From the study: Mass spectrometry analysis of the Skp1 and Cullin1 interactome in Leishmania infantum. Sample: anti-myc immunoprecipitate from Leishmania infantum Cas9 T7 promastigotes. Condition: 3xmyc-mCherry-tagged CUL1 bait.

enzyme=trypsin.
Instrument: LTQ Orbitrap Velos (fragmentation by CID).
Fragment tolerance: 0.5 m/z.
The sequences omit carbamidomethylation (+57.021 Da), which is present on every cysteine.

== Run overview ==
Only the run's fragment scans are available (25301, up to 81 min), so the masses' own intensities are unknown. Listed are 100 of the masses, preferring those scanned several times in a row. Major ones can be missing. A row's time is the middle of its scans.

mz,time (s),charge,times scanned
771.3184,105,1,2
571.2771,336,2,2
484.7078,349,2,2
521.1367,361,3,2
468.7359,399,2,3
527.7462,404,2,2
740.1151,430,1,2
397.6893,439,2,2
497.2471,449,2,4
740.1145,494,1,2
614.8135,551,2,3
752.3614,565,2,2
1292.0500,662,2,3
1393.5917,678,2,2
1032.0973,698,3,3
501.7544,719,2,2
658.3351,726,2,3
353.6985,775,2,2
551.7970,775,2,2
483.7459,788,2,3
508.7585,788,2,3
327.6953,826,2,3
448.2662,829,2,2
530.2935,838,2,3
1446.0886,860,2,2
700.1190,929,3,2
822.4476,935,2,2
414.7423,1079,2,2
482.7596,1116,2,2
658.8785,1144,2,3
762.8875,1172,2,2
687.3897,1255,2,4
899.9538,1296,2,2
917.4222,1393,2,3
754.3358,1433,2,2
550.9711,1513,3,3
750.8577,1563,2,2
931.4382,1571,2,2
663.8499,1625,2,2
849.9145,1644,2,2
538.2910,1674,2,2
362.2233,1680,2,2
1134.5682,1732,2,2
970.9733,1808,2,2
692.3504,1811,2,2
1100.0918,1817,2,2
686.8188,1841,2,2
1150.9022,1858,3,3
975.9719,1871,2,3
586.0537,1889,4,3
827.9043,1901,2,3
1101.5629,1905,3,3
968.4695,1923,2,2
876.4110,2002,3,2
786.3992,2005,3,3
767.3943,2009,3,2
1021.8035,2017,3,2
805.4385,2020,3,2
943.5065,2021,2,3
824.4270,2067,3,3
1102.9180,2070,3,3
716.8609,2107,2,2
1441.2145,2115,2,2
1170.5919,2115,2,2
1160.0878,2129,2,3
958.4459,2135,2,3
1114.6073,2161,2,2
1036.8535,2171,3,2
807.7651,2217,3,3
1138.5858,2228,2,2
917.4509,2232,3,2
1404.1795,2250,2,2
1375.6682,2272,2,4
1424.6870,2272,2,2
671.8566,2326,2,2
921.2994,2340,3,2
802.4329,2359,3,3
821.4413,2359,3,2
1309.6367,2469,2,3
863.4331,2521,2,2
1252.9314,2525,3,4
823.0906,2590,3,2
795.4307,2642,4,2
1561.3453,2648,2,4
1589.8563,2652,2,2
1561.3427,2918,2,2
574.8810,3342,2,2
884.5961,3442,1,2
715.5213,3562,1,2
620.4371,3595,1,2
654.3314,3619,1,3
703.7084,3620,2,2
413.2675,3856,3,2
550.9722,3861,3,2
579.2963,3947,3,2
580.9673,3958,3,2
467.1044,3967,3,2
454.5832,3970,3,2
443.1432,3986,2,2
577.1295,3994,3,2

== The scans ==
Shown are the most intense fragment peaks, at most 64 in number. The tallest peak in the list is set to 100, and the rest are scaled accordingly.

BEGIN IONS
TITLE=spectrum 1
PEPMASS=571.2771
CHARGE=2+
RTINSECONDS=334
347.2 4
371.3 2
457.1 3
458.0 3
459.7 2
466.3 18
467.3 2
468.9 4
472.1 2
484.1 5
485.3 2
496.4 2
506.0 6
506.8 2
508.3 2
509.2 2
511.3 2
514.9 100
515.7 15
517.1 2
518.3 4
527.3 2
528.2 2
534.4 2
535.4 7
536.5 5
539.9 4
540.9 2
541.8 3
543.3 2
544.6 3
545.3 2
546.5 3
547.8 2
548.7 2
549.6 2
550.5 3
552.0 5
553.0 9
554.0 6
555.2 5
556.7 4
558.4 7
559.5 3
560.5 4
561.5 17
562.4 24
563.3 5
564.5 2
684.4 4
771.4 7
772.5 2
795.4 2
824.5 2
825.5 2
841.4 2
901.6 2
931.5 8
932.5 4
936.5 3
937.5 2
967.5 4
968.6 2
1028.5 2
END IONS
Likeliest peptide: IPCSSIHGDR
Probability correct: 99%
From: Probable eukaryotic initiation factor 4A (LINF_320009100, A0A6L0XLA9)
Peaks accounted for: 347.2: y3, 371.3: b3, 466.3: y8 2+ or y4-H2O, 514.9: y9 2+, 545.3: b5, 562.4: p-H2O 2+, 684.4: y6, 771.4: y7, 772.5: y7 isotope, 795.4: b7, 824.5: a8, 931.5: y8, 932.5: y8 isotope, 967.5: b9, 968.6: b9 isotope

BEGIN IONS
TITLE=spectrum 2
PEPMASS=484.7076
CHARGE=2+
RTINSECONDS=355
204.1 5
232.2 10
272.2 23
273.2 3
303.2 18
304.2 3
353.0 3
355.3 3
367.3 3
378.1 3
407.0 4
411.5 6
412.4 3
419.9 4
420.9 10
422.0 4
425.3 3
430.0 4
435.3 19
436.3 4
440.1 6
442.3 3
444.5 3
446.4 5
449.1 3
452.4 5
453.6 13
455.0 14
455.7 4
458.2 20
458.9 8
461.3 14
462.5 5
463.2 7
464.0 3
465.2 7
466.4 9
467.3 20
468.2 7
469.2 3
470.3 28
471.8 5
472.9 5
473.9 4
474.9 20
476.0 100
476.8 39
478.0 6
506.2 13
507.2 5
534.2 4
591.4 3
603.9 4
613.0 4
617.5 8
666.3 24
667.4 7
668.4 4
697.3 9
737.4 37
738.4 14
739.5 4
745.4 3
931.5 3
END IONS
Likeliest peptide: CAACAYPR
Probability correct: 98%
From: Large ribosomal subunit protein eL37 (RPL37, P62886)
Peaks accounted for: 204.1: a2, 232.2: b2, 272.2: y2, 303.2: b3, 435.3: y3, 436.3: y3 isotope, 463.2: b4, 464.0: b4 isotope, 476.0: p-H2O 2+, 506.2: y4, 507.2: y4 isotope, 534.2: b5, 666.3: y5, 667.4: y5 isotope, 697.3: b6, 737.4: y6, 738.4: y6 isotope

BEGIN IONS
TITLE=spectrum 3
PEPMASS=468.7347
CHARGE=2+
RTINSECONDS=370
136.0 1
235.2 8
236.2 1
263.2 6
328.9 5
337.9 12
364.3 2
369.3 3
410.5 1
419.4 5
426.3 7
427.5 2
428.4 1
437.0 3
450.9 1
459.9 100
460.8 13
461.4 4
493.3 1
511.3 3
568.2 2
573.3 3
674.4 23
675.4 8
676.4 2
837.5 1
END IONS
Likeliest peptide: VYTM(ox)GPPR
Probability correct: 99%
Peaks accounted for: 235.2: a2, 263.2: b2, 328.9: y6-H2O 2+, 337.9: y6 2+, 364.3: b3, 369.3: y3, 419.4: y7 2+, 426.3: y4, 427.5: y4 isotope, 459.9: p-H2O 2+, 493.3: b4-H2O, 511.3: b4, 573.3: y5, 674.4: y6, 675.4: y6 isotope

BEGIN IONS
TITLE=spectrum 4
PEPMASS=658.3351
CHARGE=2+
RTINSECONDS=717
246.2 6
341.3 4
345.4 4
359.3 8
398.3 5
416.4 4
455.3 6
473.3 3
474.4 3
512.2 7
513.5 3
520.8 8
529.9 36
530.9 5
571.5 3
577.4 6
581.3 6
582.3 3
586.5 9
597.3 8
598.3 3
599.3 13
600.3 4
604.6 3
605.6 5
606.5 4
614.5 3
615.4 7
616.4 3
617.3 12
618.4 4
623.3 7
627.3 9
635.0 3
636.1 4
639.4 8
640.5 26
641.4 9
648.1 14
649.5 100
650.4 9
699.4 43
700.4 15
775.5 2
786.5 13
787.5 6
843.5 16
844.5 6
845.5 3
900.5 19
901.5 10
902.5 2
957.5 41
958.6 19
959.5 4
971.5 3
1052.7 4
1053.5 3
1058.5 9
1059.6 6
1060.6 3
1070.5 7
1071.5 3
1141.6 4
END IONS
Likeliest peptide: SGLTGGGSPQEVAR
Probability correct: 99%
From: Tetratricopeptide_repeat_-_putative (LINF_210010900, A0A6L0XCD5)
Peaks accounted for: 246.2: y2, 341.3: b4-H2O, 345.4: y3, 359.3: b4, 398.3: b5-H2O, 416.4: b5, 455.3: b6-H2O, 473.3: b6, 474.4: y4, 512.2: b7-H2O, 529.9: y11 2+, 586.5: y12 2+, 599.3: b8-H2O, 600.3: b8-H2O isotope, 617.3: b8, 618.4: b8 isotope, 649.5: p-H2O 2+, 699.4: y6, 700.4: y6 isotope, 786.5: y7, 787.5: y7 isotope, 843.5: y8, 844.5: y8 isotope, 900.5: y9, 901.5: y9 isotope, 957.5: y10, 958.6: y10 isotope, 971.5: b11, 1058.5: y11, 1059.6: y11 isotope, 1070.5: b12, 1071.5: b12 isotope, 1141.6: b13

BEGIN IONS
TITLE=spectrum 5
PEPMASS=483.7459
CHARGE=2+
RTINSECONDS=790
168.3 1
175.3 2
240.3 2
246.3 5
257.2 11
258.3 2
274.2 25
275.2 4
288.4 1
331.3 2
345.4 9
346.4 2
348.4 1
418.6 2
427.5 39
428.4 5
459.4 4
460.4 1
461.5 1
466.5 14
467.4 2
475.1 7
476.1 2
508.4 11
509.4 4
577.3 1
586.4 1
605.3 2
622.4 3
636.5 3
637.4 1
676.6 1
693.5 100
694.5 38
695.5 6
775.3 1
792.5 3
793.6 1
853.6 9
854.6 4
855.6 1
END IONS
Likeliest peptide: LCGQYGLR
Probability correct: 99%
From: Small ribosomal subunit protein uS4 (LINF_070012400, A0A6L0XRV2)
Peaks accounted for: 175.3: y1, 246.3: a2, 257.2: b2-NH3, 274.2: b2, 331.3: b3, 345.4: y3, 427.5: y7 2+, 459.4: b4, 460.4: b4 isotope, 508.4: y4, 509.4: y4 isotope, 622.4: b5, 636.5: y5, 637.4: y5 isotope, 693.5: y6, 694.5: y6 isotope, 792.5: b7, 793.6: b7 isotope, 853.6: y7, 854.6: y7 isotope

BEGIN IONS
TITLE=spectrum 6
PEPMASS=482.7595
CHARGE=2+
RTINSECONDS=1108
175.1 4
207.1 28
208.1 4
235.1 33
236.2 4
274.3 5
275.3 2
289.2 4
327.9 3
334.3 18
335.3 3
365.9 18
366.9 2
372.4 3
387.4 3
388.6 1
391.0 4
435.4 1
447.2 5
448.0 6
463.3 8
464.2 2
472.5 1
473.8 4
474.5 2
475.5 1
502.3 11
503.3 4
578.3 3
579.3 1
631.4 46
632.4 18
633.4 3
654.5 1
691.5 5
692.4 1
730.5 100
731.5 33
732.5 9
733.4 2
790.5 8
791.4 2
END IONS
Likeliest peptide: AYVEDIVR
Probability correct: 99%
From: Histone H4 (LINF_150005000, A0A6L0X1D9)
Peaks accounted for: 175.1: y1, 207.1: a2, 235.1: b2, 274.3: y2, 334.3: b3, 365.9: y6 2+, 387.4: y3, 447.2: y7 2+, 463.3: b4, 464.2: b4 isotope, 502.3: y4, 503.3: y4 isotope, 578.3: b5, 579.3: b5 isotope, 631.4: y5, 632.4: y5 isotope, 691.5: b6, 692.4: b6 isotope, 730.5: y6, 731.5: y6 isotope, 790.5: b7, 791.4: b7 isotope

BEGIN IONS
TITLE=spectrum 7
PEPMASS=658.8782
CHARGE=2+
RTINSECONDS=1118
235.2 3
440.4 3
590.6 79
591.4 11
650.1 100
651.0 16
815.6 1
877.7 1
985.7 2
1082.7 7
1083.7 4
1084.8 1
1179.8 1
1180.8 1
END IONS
Likeliest peptide: HPPAVYVLPPAR
Probability correct: 90%
Peaks accounted for: 235.2: b2, 440.4: y4, 590.6: y11 2+, 650.1: p-H2O 2+, 815.6: y7, 877.7: b8, 985.7: y9, 1082.7: y10, 1083.7: y10 isotope, 1179.8: y11

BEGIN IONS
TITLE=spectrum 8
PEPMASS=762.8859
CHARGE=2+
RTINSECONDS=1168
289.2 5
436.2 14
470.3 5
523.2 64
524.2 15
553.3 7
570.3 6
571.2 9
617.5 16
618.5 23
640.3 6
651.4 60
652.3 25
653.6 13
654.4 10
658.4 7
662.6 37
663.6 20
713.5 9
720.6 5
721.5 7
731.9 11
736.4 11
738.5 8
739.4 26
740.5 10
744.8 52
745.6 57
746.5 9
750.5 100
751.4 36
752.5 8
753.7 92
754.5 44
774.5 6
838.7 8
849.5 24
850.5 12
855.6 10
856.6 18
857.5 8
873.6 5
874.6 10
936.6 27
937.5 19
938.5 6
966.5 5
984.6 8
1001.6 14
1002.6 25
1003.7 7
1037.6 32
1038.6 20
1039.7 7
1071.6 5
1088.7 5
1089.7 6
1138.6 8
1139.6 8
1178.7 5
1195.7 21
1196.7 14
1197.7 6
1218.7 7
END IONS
Likeliest peptide: VTQ(deam)GTTSVVQSFNR
Probability correct: 65%
Other contenders: VTQGTTSVVQ(deam)SFNR (20%); VTQGTTSVVQSFNR picked at isotope +1 (5%)
Peaks accounted for under the best match: 289.2: y2, 436.2: y3, 470.3: b5-H2O, 523.2: y4, 524.2: y4 isotope, 571.2: b6-H2O, 651.4: y5, 652.3: y5 isotope, 658.4: b7-H2O, 713.5: y13 2+, 750.5: y6, 751.4: y6 isotope, 753.7: p-H2O 2+, 849.5: y7, 850.5: y7 isotope, 856.6: b9-H2O, 874.6: b9, 936.6: y8, 937.5: y8 isotope, 984.6: b10-H2O, 1002.6: b10, 1003.7: b10 isotope, 1037.6: y9, 1038.6: y9 isotope, 1071.6: b11-H2O, 1089.7: b11, 1138.6: y10, 1178.7: y11-NH3, 1195.7: y11, 1196.7: y11 isotope, 1218.7: b12-H2O

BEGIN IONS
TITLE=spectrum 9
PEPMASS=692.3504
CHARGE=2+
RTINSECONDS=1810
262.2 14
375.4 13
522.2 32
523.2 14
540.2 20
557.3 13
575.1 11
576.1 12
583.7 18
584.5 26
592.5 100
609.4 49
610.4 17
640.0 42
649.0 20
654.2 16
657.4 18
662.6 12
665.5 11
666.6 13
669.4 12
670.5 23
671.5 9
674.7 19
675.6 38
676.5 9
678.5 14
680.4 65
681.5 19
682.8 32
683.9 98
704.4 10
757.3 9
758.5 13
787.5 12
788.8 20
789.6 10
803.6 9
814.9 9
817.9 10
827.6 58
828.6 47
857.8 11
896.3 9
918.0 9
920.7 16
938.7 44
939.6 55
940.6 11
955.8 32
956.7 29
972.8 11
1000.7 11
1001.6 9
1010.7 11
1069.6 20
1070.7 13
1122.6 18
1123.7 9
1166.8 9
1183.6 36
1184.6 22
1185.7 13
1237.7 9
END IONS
Likeliest peptide: SLNNQFASFIDK
Probability correct: 99%
From: Keratin, type II cytoskeletal 1 (KRT1, P04264, Homo sapiens) (or a close relative), a common contaminant
Peaks accounted for: 262.2: y2, 375.4: y3, 522.2: y4, 523.2: y4 isotope, 540.2: b5-NH3, 557.3: b5, 592.5: y10 2+, 609.4: y5, 610.4: y5 isotope, 649.0: y11 2+, 680.4: y6, 681.5: y6 isotope, 704.4: b6, 758.5: b7-NH3, 827.6: y7, 1069.6: y9, 1070.7: y9 isotope, 1122.6: b10, 1123.7: b10 isotope, 1183.6: y10, 1184.6: y10 isotope, 1237.7: b11

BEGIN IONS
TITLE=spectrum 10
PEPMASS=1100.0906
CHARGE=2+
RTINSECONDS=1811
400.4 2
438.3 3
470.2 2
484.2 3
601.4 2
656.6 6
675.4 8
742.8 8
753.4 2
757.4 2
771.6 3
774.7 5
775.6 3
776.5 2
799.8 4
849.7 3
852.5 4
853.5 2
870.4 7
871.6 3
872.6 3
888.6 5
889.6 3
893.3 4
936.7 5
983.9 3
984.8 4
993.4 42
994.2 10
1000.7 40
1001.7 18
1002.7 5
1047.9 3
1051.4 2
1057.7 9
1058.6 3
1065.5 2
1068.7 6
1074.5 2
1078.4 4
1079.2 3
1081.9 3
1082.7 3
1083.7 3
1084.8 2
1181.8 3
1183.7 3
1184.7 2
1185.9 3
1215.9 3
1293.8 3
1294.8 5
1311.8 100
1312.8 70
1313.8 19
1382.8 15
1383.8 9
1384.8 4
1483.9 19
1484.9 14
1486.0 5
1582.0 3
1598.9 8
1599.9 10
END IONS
Likeliest peptide: VDISSVDTAPITPEVFQRPK
Probability correct: 99%
From: 60S ribosomal protein L6 (LINF_150018200, A0A6L0WWK5)
Peaks accounted for: 400.4: y3, 484.2: b5-H2O, 601.4: b6, 656.6: y11 2+, 675.4: y5, 742.8: y13 2+, 849.7: y15 2+, 870.4: b9-H2O, 871.6: b9-H2O isotope, 888.6: b9, 889.6: b9 isotope, 936.7: y17 2+, 993.4: y18 2+, 1000.7: y8, 1001.7: y8 isotope, 1181.8: b12-H2O, 1293.8: y11-H2O, 1294.8: y11-NH3, 1311.8: y11, 1312.8: y11 isotope, 1382.8: y12, 1383.8: y12 isotope, 1483.9: y13, 1484.9: y13 isotope, 1598.9: y14

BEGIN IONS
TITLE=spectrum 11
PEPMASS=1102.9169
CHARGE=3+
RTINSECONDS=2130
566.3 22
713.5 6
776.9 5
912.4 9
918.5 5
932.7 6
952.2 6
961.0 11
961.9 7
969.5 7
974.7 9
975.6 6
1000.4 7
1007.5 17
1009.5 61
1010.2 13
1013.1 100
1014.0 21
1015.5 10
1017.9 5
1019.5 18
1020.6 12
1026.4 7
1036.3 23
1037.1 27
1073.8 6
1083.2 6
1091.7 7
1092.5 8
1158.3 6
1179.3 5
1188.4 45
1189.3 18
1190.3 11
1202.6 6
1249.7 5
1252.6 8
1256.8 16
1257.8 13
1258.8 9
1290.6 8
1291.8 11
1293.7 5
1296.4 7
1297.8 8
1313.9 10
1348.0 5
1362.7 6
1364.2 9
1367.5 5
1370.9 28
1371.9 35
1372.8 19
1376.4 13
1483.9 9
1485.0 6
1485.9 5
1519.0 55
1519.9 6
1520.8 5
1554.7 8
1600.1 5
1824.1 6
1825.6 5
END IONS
Likeliest peptide: TVAPSTCSKPTCPPPELLGGPSVFIFPPKPK
Probability correct: 90%
Peaks accounted for: 713.5: y6, 912.4: y17 2+ or b17 2+, 932.7: b9, 961.0: y18 2+, 1009.5: y19 2+, 1026.4: b20 2+, 1036.3: y29 3+, 1179.3: y22-H2O 2+, 1188.4: y22 2+, 1252.6: y23 2+, 1256.8: y11, 1257.8: y11 isotope, 1290.6: b12, 1297.8: b25 2+, 1313.9: y12, 1370.9: y13, 1483.9: y14, 1824.1: b17

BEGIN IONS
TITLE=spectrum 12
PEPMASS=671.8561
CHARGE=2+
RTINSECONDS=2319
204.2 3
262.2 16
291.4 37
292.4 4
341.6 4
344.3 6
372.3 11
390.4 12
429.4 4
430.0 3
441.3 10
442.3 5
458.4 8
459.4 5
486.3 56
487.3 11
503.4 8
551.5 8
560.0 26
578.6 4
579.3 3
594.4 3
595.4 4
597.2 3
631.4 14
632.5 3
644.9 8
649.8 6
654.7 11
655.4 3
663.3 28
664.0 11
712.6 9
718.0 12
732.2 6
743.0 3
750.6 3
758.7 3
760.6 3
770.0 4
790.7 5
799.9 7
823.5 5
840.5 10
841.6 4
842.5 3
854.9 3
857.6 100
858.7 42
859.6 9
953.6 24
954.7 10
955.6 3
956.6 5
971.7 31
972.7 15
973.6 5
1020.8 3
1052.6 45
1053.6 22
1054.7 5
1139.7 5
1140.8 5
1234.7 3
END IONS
Likeliest peptide: (pyro)-QLFNPEQLVSGK
Probability correct: 99%
From: Tubulin alpha chain (LINJ_13_1460, E9AGK7)
Peaks accounted for: 204.2: y2, 291.4: y3, 344.3: a3, 372.3: b3, 390.4: y4, 429.4: y8 2+, 458.4: a4, 486.3: b4, 487.3: b4 isotope, 503.4: y5, 560.0: y10 2+, 631.4: y6, 632.5: y6 isotope, 712.6: b6, 760.6: y7, 823.5: b7-NH3, 840.5: b7, 841.6: b7 isotope, 857.6: y8, 858.7: y8 isotope, 953.6: b8, 954.7: b8 isotope, 971.7: y9, 972.7: y9 isotope, 1052.6: b9, 1053.6: b9 isotope, 1139.7: b10

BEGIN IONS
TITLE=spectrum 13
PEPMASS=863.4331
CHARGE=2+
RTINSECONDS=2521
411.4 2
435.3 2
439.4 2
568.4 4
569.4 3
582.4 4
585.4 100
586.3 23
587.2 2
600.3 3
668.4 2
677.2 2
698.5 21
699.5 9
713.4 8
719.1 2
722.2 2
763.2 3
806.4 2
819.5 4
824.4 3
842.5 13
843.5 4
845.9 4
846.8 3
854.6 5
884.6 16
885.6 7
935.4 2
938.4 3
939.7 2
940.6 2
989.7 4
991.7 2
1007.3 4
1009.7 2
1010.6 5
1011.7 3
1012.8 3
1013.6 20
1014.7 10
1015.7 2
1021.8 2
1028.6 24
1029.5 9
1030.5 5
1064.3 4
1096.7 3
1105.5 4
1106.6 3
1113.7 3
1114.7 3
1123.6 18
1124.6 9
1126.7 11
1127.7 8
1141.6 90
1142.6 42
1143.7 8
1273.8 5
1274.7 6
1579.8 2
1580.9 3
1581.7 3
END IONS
Likeliest peptide: N(deam)SSYFIEWIPNNIK
Probability correct: 80%
From: Tubulin beta chain (LINF_080017700, A0A6L0WTB9), if the peptide is right
Peaks accounted for: 435.3: b4-H2O, 568.4: y5-NH3, 582.4: b5-H2O, 585.4: y5, 586.3: y5 isotope, 600.3: b5, 698.5: y6, 699.5: y6 isotope, 713.4: b6, 824.4: b7-H2O, 842.5: b7, 843.5: b7 isotope, 854.6: p-H2O 2+, 884.6: y7, 885.6: y7 isotope, 1010.6: b8-H2O, 1011.7: b8-H2O isotope, 1013.6: y8, 1014.7: y8 isotope, 1028.6: b8, 1029.5: b8 isotope, 1123.6: b9-H2O, 1124.6: b9-H2O isotope, 1126.7: y9, 1127.7: y9 isotope, 1141.6: b9, 1142.6: b9 isotope, 1273.8: y10, 1579.8: b13

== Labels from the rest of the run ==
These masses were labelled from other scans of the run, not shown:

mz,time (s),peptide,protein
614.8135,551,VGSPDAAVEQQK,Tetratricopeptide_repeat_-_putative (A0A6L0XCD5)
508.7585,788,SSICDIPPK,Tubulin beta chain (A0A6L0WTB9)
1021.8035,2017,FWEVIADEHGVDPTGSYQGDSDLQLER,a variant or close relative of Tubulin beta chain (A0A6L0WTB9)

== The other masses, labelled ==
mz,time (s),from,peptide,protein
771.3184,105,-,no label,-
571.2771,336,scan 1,IPCSSIHGDR,Probable eukaryotic initiation factor 4A (A0A6L0XLA9)
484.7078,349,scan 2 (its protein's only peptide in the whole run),CAACAYPR,RPL37 (rests on one peptide)
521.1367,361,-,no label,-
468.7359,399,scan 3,VYTM(ox)GPPR,-
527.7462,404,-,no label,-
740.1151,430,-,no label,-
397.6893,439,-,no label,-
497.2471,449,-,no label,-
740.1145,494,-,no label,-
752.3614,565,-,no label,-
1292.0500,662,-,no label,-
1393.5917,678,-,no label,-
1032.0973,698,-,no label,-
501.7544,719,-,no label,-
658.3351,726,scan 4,SGLTGGGSPQEVAR,Tetratricopeptide_repeat_-_putative (A0A6L0XCD5)
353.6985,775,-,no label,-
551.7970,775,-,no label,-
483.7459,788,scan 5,LCGQYGLR,Small ribosomal subunit protein uS4 (A0A6L0XRV2)
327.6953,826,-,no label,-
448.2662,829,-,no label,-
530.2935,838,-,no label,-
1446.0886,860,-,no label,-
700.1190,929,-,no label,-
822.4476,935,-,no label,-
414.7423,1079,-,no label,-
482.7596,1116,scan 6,AYVEDIVR,Histone H4 (A0A6L0X1D9)
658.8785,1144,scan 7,HPPAVYVLPPAR,-
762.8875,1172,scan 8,VTQ(deam)GTTSVVQSFNR (modification uncertain),-
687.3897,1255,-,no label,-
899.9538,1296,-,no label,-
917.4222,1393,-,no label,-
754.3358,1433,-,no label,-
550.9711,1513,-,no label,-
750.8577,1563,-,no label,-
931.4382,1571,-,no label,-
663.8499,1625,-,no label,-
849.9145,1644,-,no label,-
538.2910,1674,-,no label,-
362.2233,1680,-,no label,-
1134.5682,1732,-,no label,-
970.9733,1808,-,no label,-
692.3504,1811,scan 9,SLNNQFASFIDK,"KRT1 of Homo sapiens (or a close relative), a contaminant"
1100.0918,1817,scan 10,VDISSVDTAPITPEVFQRPK,60S ribosomal protein L6 (A0A6L0WWK5)
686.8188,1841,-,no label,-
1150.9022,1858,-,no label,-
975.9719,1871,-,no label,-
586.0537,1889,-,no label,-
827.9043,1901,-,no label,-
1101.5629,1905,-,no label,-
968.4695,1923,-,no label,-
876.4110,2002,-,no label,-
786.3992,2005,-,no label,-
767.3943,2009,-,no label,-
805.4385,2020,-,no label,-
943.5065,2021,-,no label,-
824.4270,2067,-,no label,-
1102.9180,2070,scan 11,TVAPSTCSKPTCPPPELLGGPSVFIFPPKPK,-
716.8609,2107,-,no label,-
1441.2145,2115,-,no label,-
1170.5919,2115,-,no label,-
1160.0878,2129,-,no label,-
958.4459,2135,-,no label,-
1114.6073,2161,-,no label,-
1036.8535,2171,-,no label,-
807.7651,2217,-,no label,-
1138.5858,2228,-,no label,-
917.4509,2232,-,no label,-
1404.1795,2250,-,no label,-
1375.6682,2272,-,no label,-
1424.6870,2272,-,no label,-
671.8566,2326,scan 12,(pyro)-QLFNPEQLVSGK,Tubulin alpha chain (E9AGK7)
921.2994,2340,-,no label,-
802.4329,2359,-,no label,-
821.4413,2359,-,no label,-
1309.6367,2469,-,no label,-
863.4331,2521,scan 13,N(deam)SSYFIEWIPNNIK (uncertain),"Tubulin beta chain (A0A6L0WTB9), if the peptide is right"
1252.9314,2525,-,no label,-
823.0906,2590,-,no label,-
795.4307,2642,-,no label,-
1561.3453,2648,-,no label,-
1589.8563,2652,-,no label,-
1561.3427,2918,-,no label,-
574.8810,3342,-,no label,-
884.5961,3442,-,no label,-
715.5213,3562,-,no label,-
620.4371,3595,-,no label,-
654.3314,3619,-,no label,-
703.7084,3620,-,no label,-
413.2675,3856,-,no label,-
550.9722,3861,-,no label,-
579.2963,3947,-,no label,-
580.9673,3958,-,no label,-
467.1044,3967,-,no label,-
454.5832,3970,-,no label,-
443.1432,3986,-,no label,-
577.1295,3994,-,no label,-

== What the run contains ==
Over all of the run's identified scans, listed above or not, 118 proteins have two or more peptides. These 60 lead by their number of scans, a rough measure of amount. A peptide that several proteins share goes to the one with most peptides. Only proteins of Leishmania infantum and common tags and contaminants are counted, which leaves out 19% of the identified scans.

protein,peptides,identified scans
"Trypsin (P00761, Sus scrofa), a common contaminant",7,47
"Tubulin beta chain (LINF_080017700, A0A6L0WTB9)",18,42
"Tubulin alpha chain (LINJ_13_1460, E9AGK7)",15,36
"Cullin-like_protein-like_protein (LINF_240029100, A0A6L0XQK8)",18,24
"Probable eukaryotic initiation factor 4A (LINF_320009100, A0A6L0XLA9)",15,19
"Keratin, type II cytoskeletal 1 (KRT1, P04264, Homo sapiens), a common contaminant",14,19
"Hypothetical_protein_-_conserved (LINF_150014400, A0A6L0WUC5)",11,15
"Ribosomal_protein_L3_-_putative (LINF_320038800, A0A6L0XSA3)",9,13
"60S ribosomal protein L6 (LINF_150018200, A0A6L0WWK5)",8,13
"adenylate cyclase (RAC-B2, A4HX85)",12,12
"Probable eukaryotic initiation factor 4A (LINJ_35_3150, A4IBK1)",11,12
"9,11-endoperoxide prostaglandin H2 reductase (LINF_310029700, A0A6L0XW33)",11,12
"Albumin (ALB, P02769, Bos taurus), a common contaminant",9,12
"Keratin, type II cytoskeletal 2 epidermal (KRT2, P35908, Homo sapiens), a common contaminant",9,11
"Tetratricopeptide_repeat_-_putative (LINF_210010900, A0A6L0XCD5)",9,11
"Oxidoreductase_-_putative (LINF_360050900, A0A6L0Y2L2)",8,11
"Keratin, type I cytoskeletal 9 (KRT9, P35527, Homo sapiens), a common contaminant",6,11
"Keratin, type I cytoskeletal 10 (KRT10, P13645, Homo sapiens), a common contaminant",9,10
"Small ribosomal subunit protein uS4 (LINF_070012400, A0A6L0XRV2)",8,10
"Histone H4 (LINF_150005000, A0A6L0X1D9)",6,10
"Small ribosomal subunit protein eS1B (LinJ35.0510, A4IAU1) (or a close relative)",7,9
"cytochrome-b5 reductase (LINJ_22_0590, A4HZV5)",8,8
"Putative 40S ribosomal protein S4 (LINJ_13_1130, A4HVQ1)",6,8
"Hypothetical_protein_-_conserved (LINF_340013300, A0A6L0XYQ8)",6,7
"60S ribosomal protein L7a (LINJ_07_0550, A4HT78)",6,7
"Putative 60S ribosomal protein L7 (LINJ_26_0150, A4I1V4)",5,7
"60S ribosomal protein L18a (LINF_320014400, A0A6L0XMX3)",5,7
"Heat shock 70 kDa protein (LINJ_28_3060, E9AHH1)",6,6
"Putative ribosomal protein L1a (LINJ_29_1180, E9AHI5)",5,6
"Glutaminyl_cyclase_-_putative (LINF_050014700, A0A6L0WHU8)",5,5
"40S ribosomal protein S3 (LINF_150017600, A0A6L0WV50)",5,5
"Putative 40S ribosomal protein L14 (LINJ_22_1370, A4I011)",3,5
"60S_ribosomal_protein_L13_-_putative (LINF_290032300, A0A6L0XVC3)",3,5
"60S_ribosomal_protein_L10a_-_putative (LINF_180011500, A0A6L0XAA5)",3,5
"40S ribosomal protein S24 (LINF_360036600, A0A6L0XTF9)",3,5
"60S_ribosomal_protein_L13a_-_putative (LINF_150007100, A0A6L0XZU4)",2,5
"Uncharacterized protein (LINJ_27_1800, A4I2Z6)",4,4
"Probable eukaryotic initiation factor 4A (LINF_350008800, A0A6L0XPS4)",4,4
"40S ribosomal protein S7 (LINF_010009200, A0A6L0WGP7)",4,4
"Putative 40S ribosomal protein S18 (LINJ_36_0990, A4ICP1)",4,4
"Albumin (ALB, P02768, Homo sapiens), a common contaminant",3,4
"Acyl-CoA_dehydrogenase_-_putative (LINF_280032300, A0A6L0XKG1)",3,4
"Elongation factor 1-alpha (LINJ_17_0110, E9AGP5)",3,4
"RNA helicase (LINJ_07_0130, A4HT33)",3,4
"Dihydrolipoamide acetyltransferase component of pyruvate dehydrogenase complex (LINF_050006700, A0A6L0WHQ2)",3,4
"Ribosomal protein L15 (LINF_300042300, A4I656)",3,4
"40S_ribosomal_protein_S11_-_putative (LINF_200021000, A0A6L0XBW3)",3,4
"Ubiquitin-like_protein (LINF_340026400, A0A6L0XQB1)",3,4
"40S ribosomal protein S5 (LINJ_11_0960, A0A381MCG8)",2,4
"Small ribosomal subunit protein eS6 (RPS6, O44012)",3,3
"Alpha-2-HS-glycoprotein (AHSG, P12763, Bos taurus), a common contaminant",3,3
"Carbamoyl phosphate synthase arginine-specific large chain (LINF_160011200, A0A6L0WXK5)",3,3
"U3 small nucleolar RNA-associated protein 6 N-terminal domain-containing protein (LINJ_35_1980, A4IB97)",3,3
"Alanine--tRNA ligase (LINF_220021600, A0A6L0XDT5)",3,3
"Elongation_factor_2 (LINF_360006800, A0A6L0XRD6)",3,3
"Hypothetical_protein_-_conserved (LINF_330019800, A0A6L0XXY7)",3,3
"Heat shock 70 kDa protein (LINF_260017400, A0A6L0XHB0)",3,3
"Splicing_factor_ptsr1-like_protein (LINF_070014900, A0A6L0WKV8)",3,3
"Hypothetical_protein_-_conserved (LINF_190017000, A0A6L0XFL6)",3,3
"Hypothetical_protein_-_conserved (LINF_030006300, A0A6L0WRL0)",3,3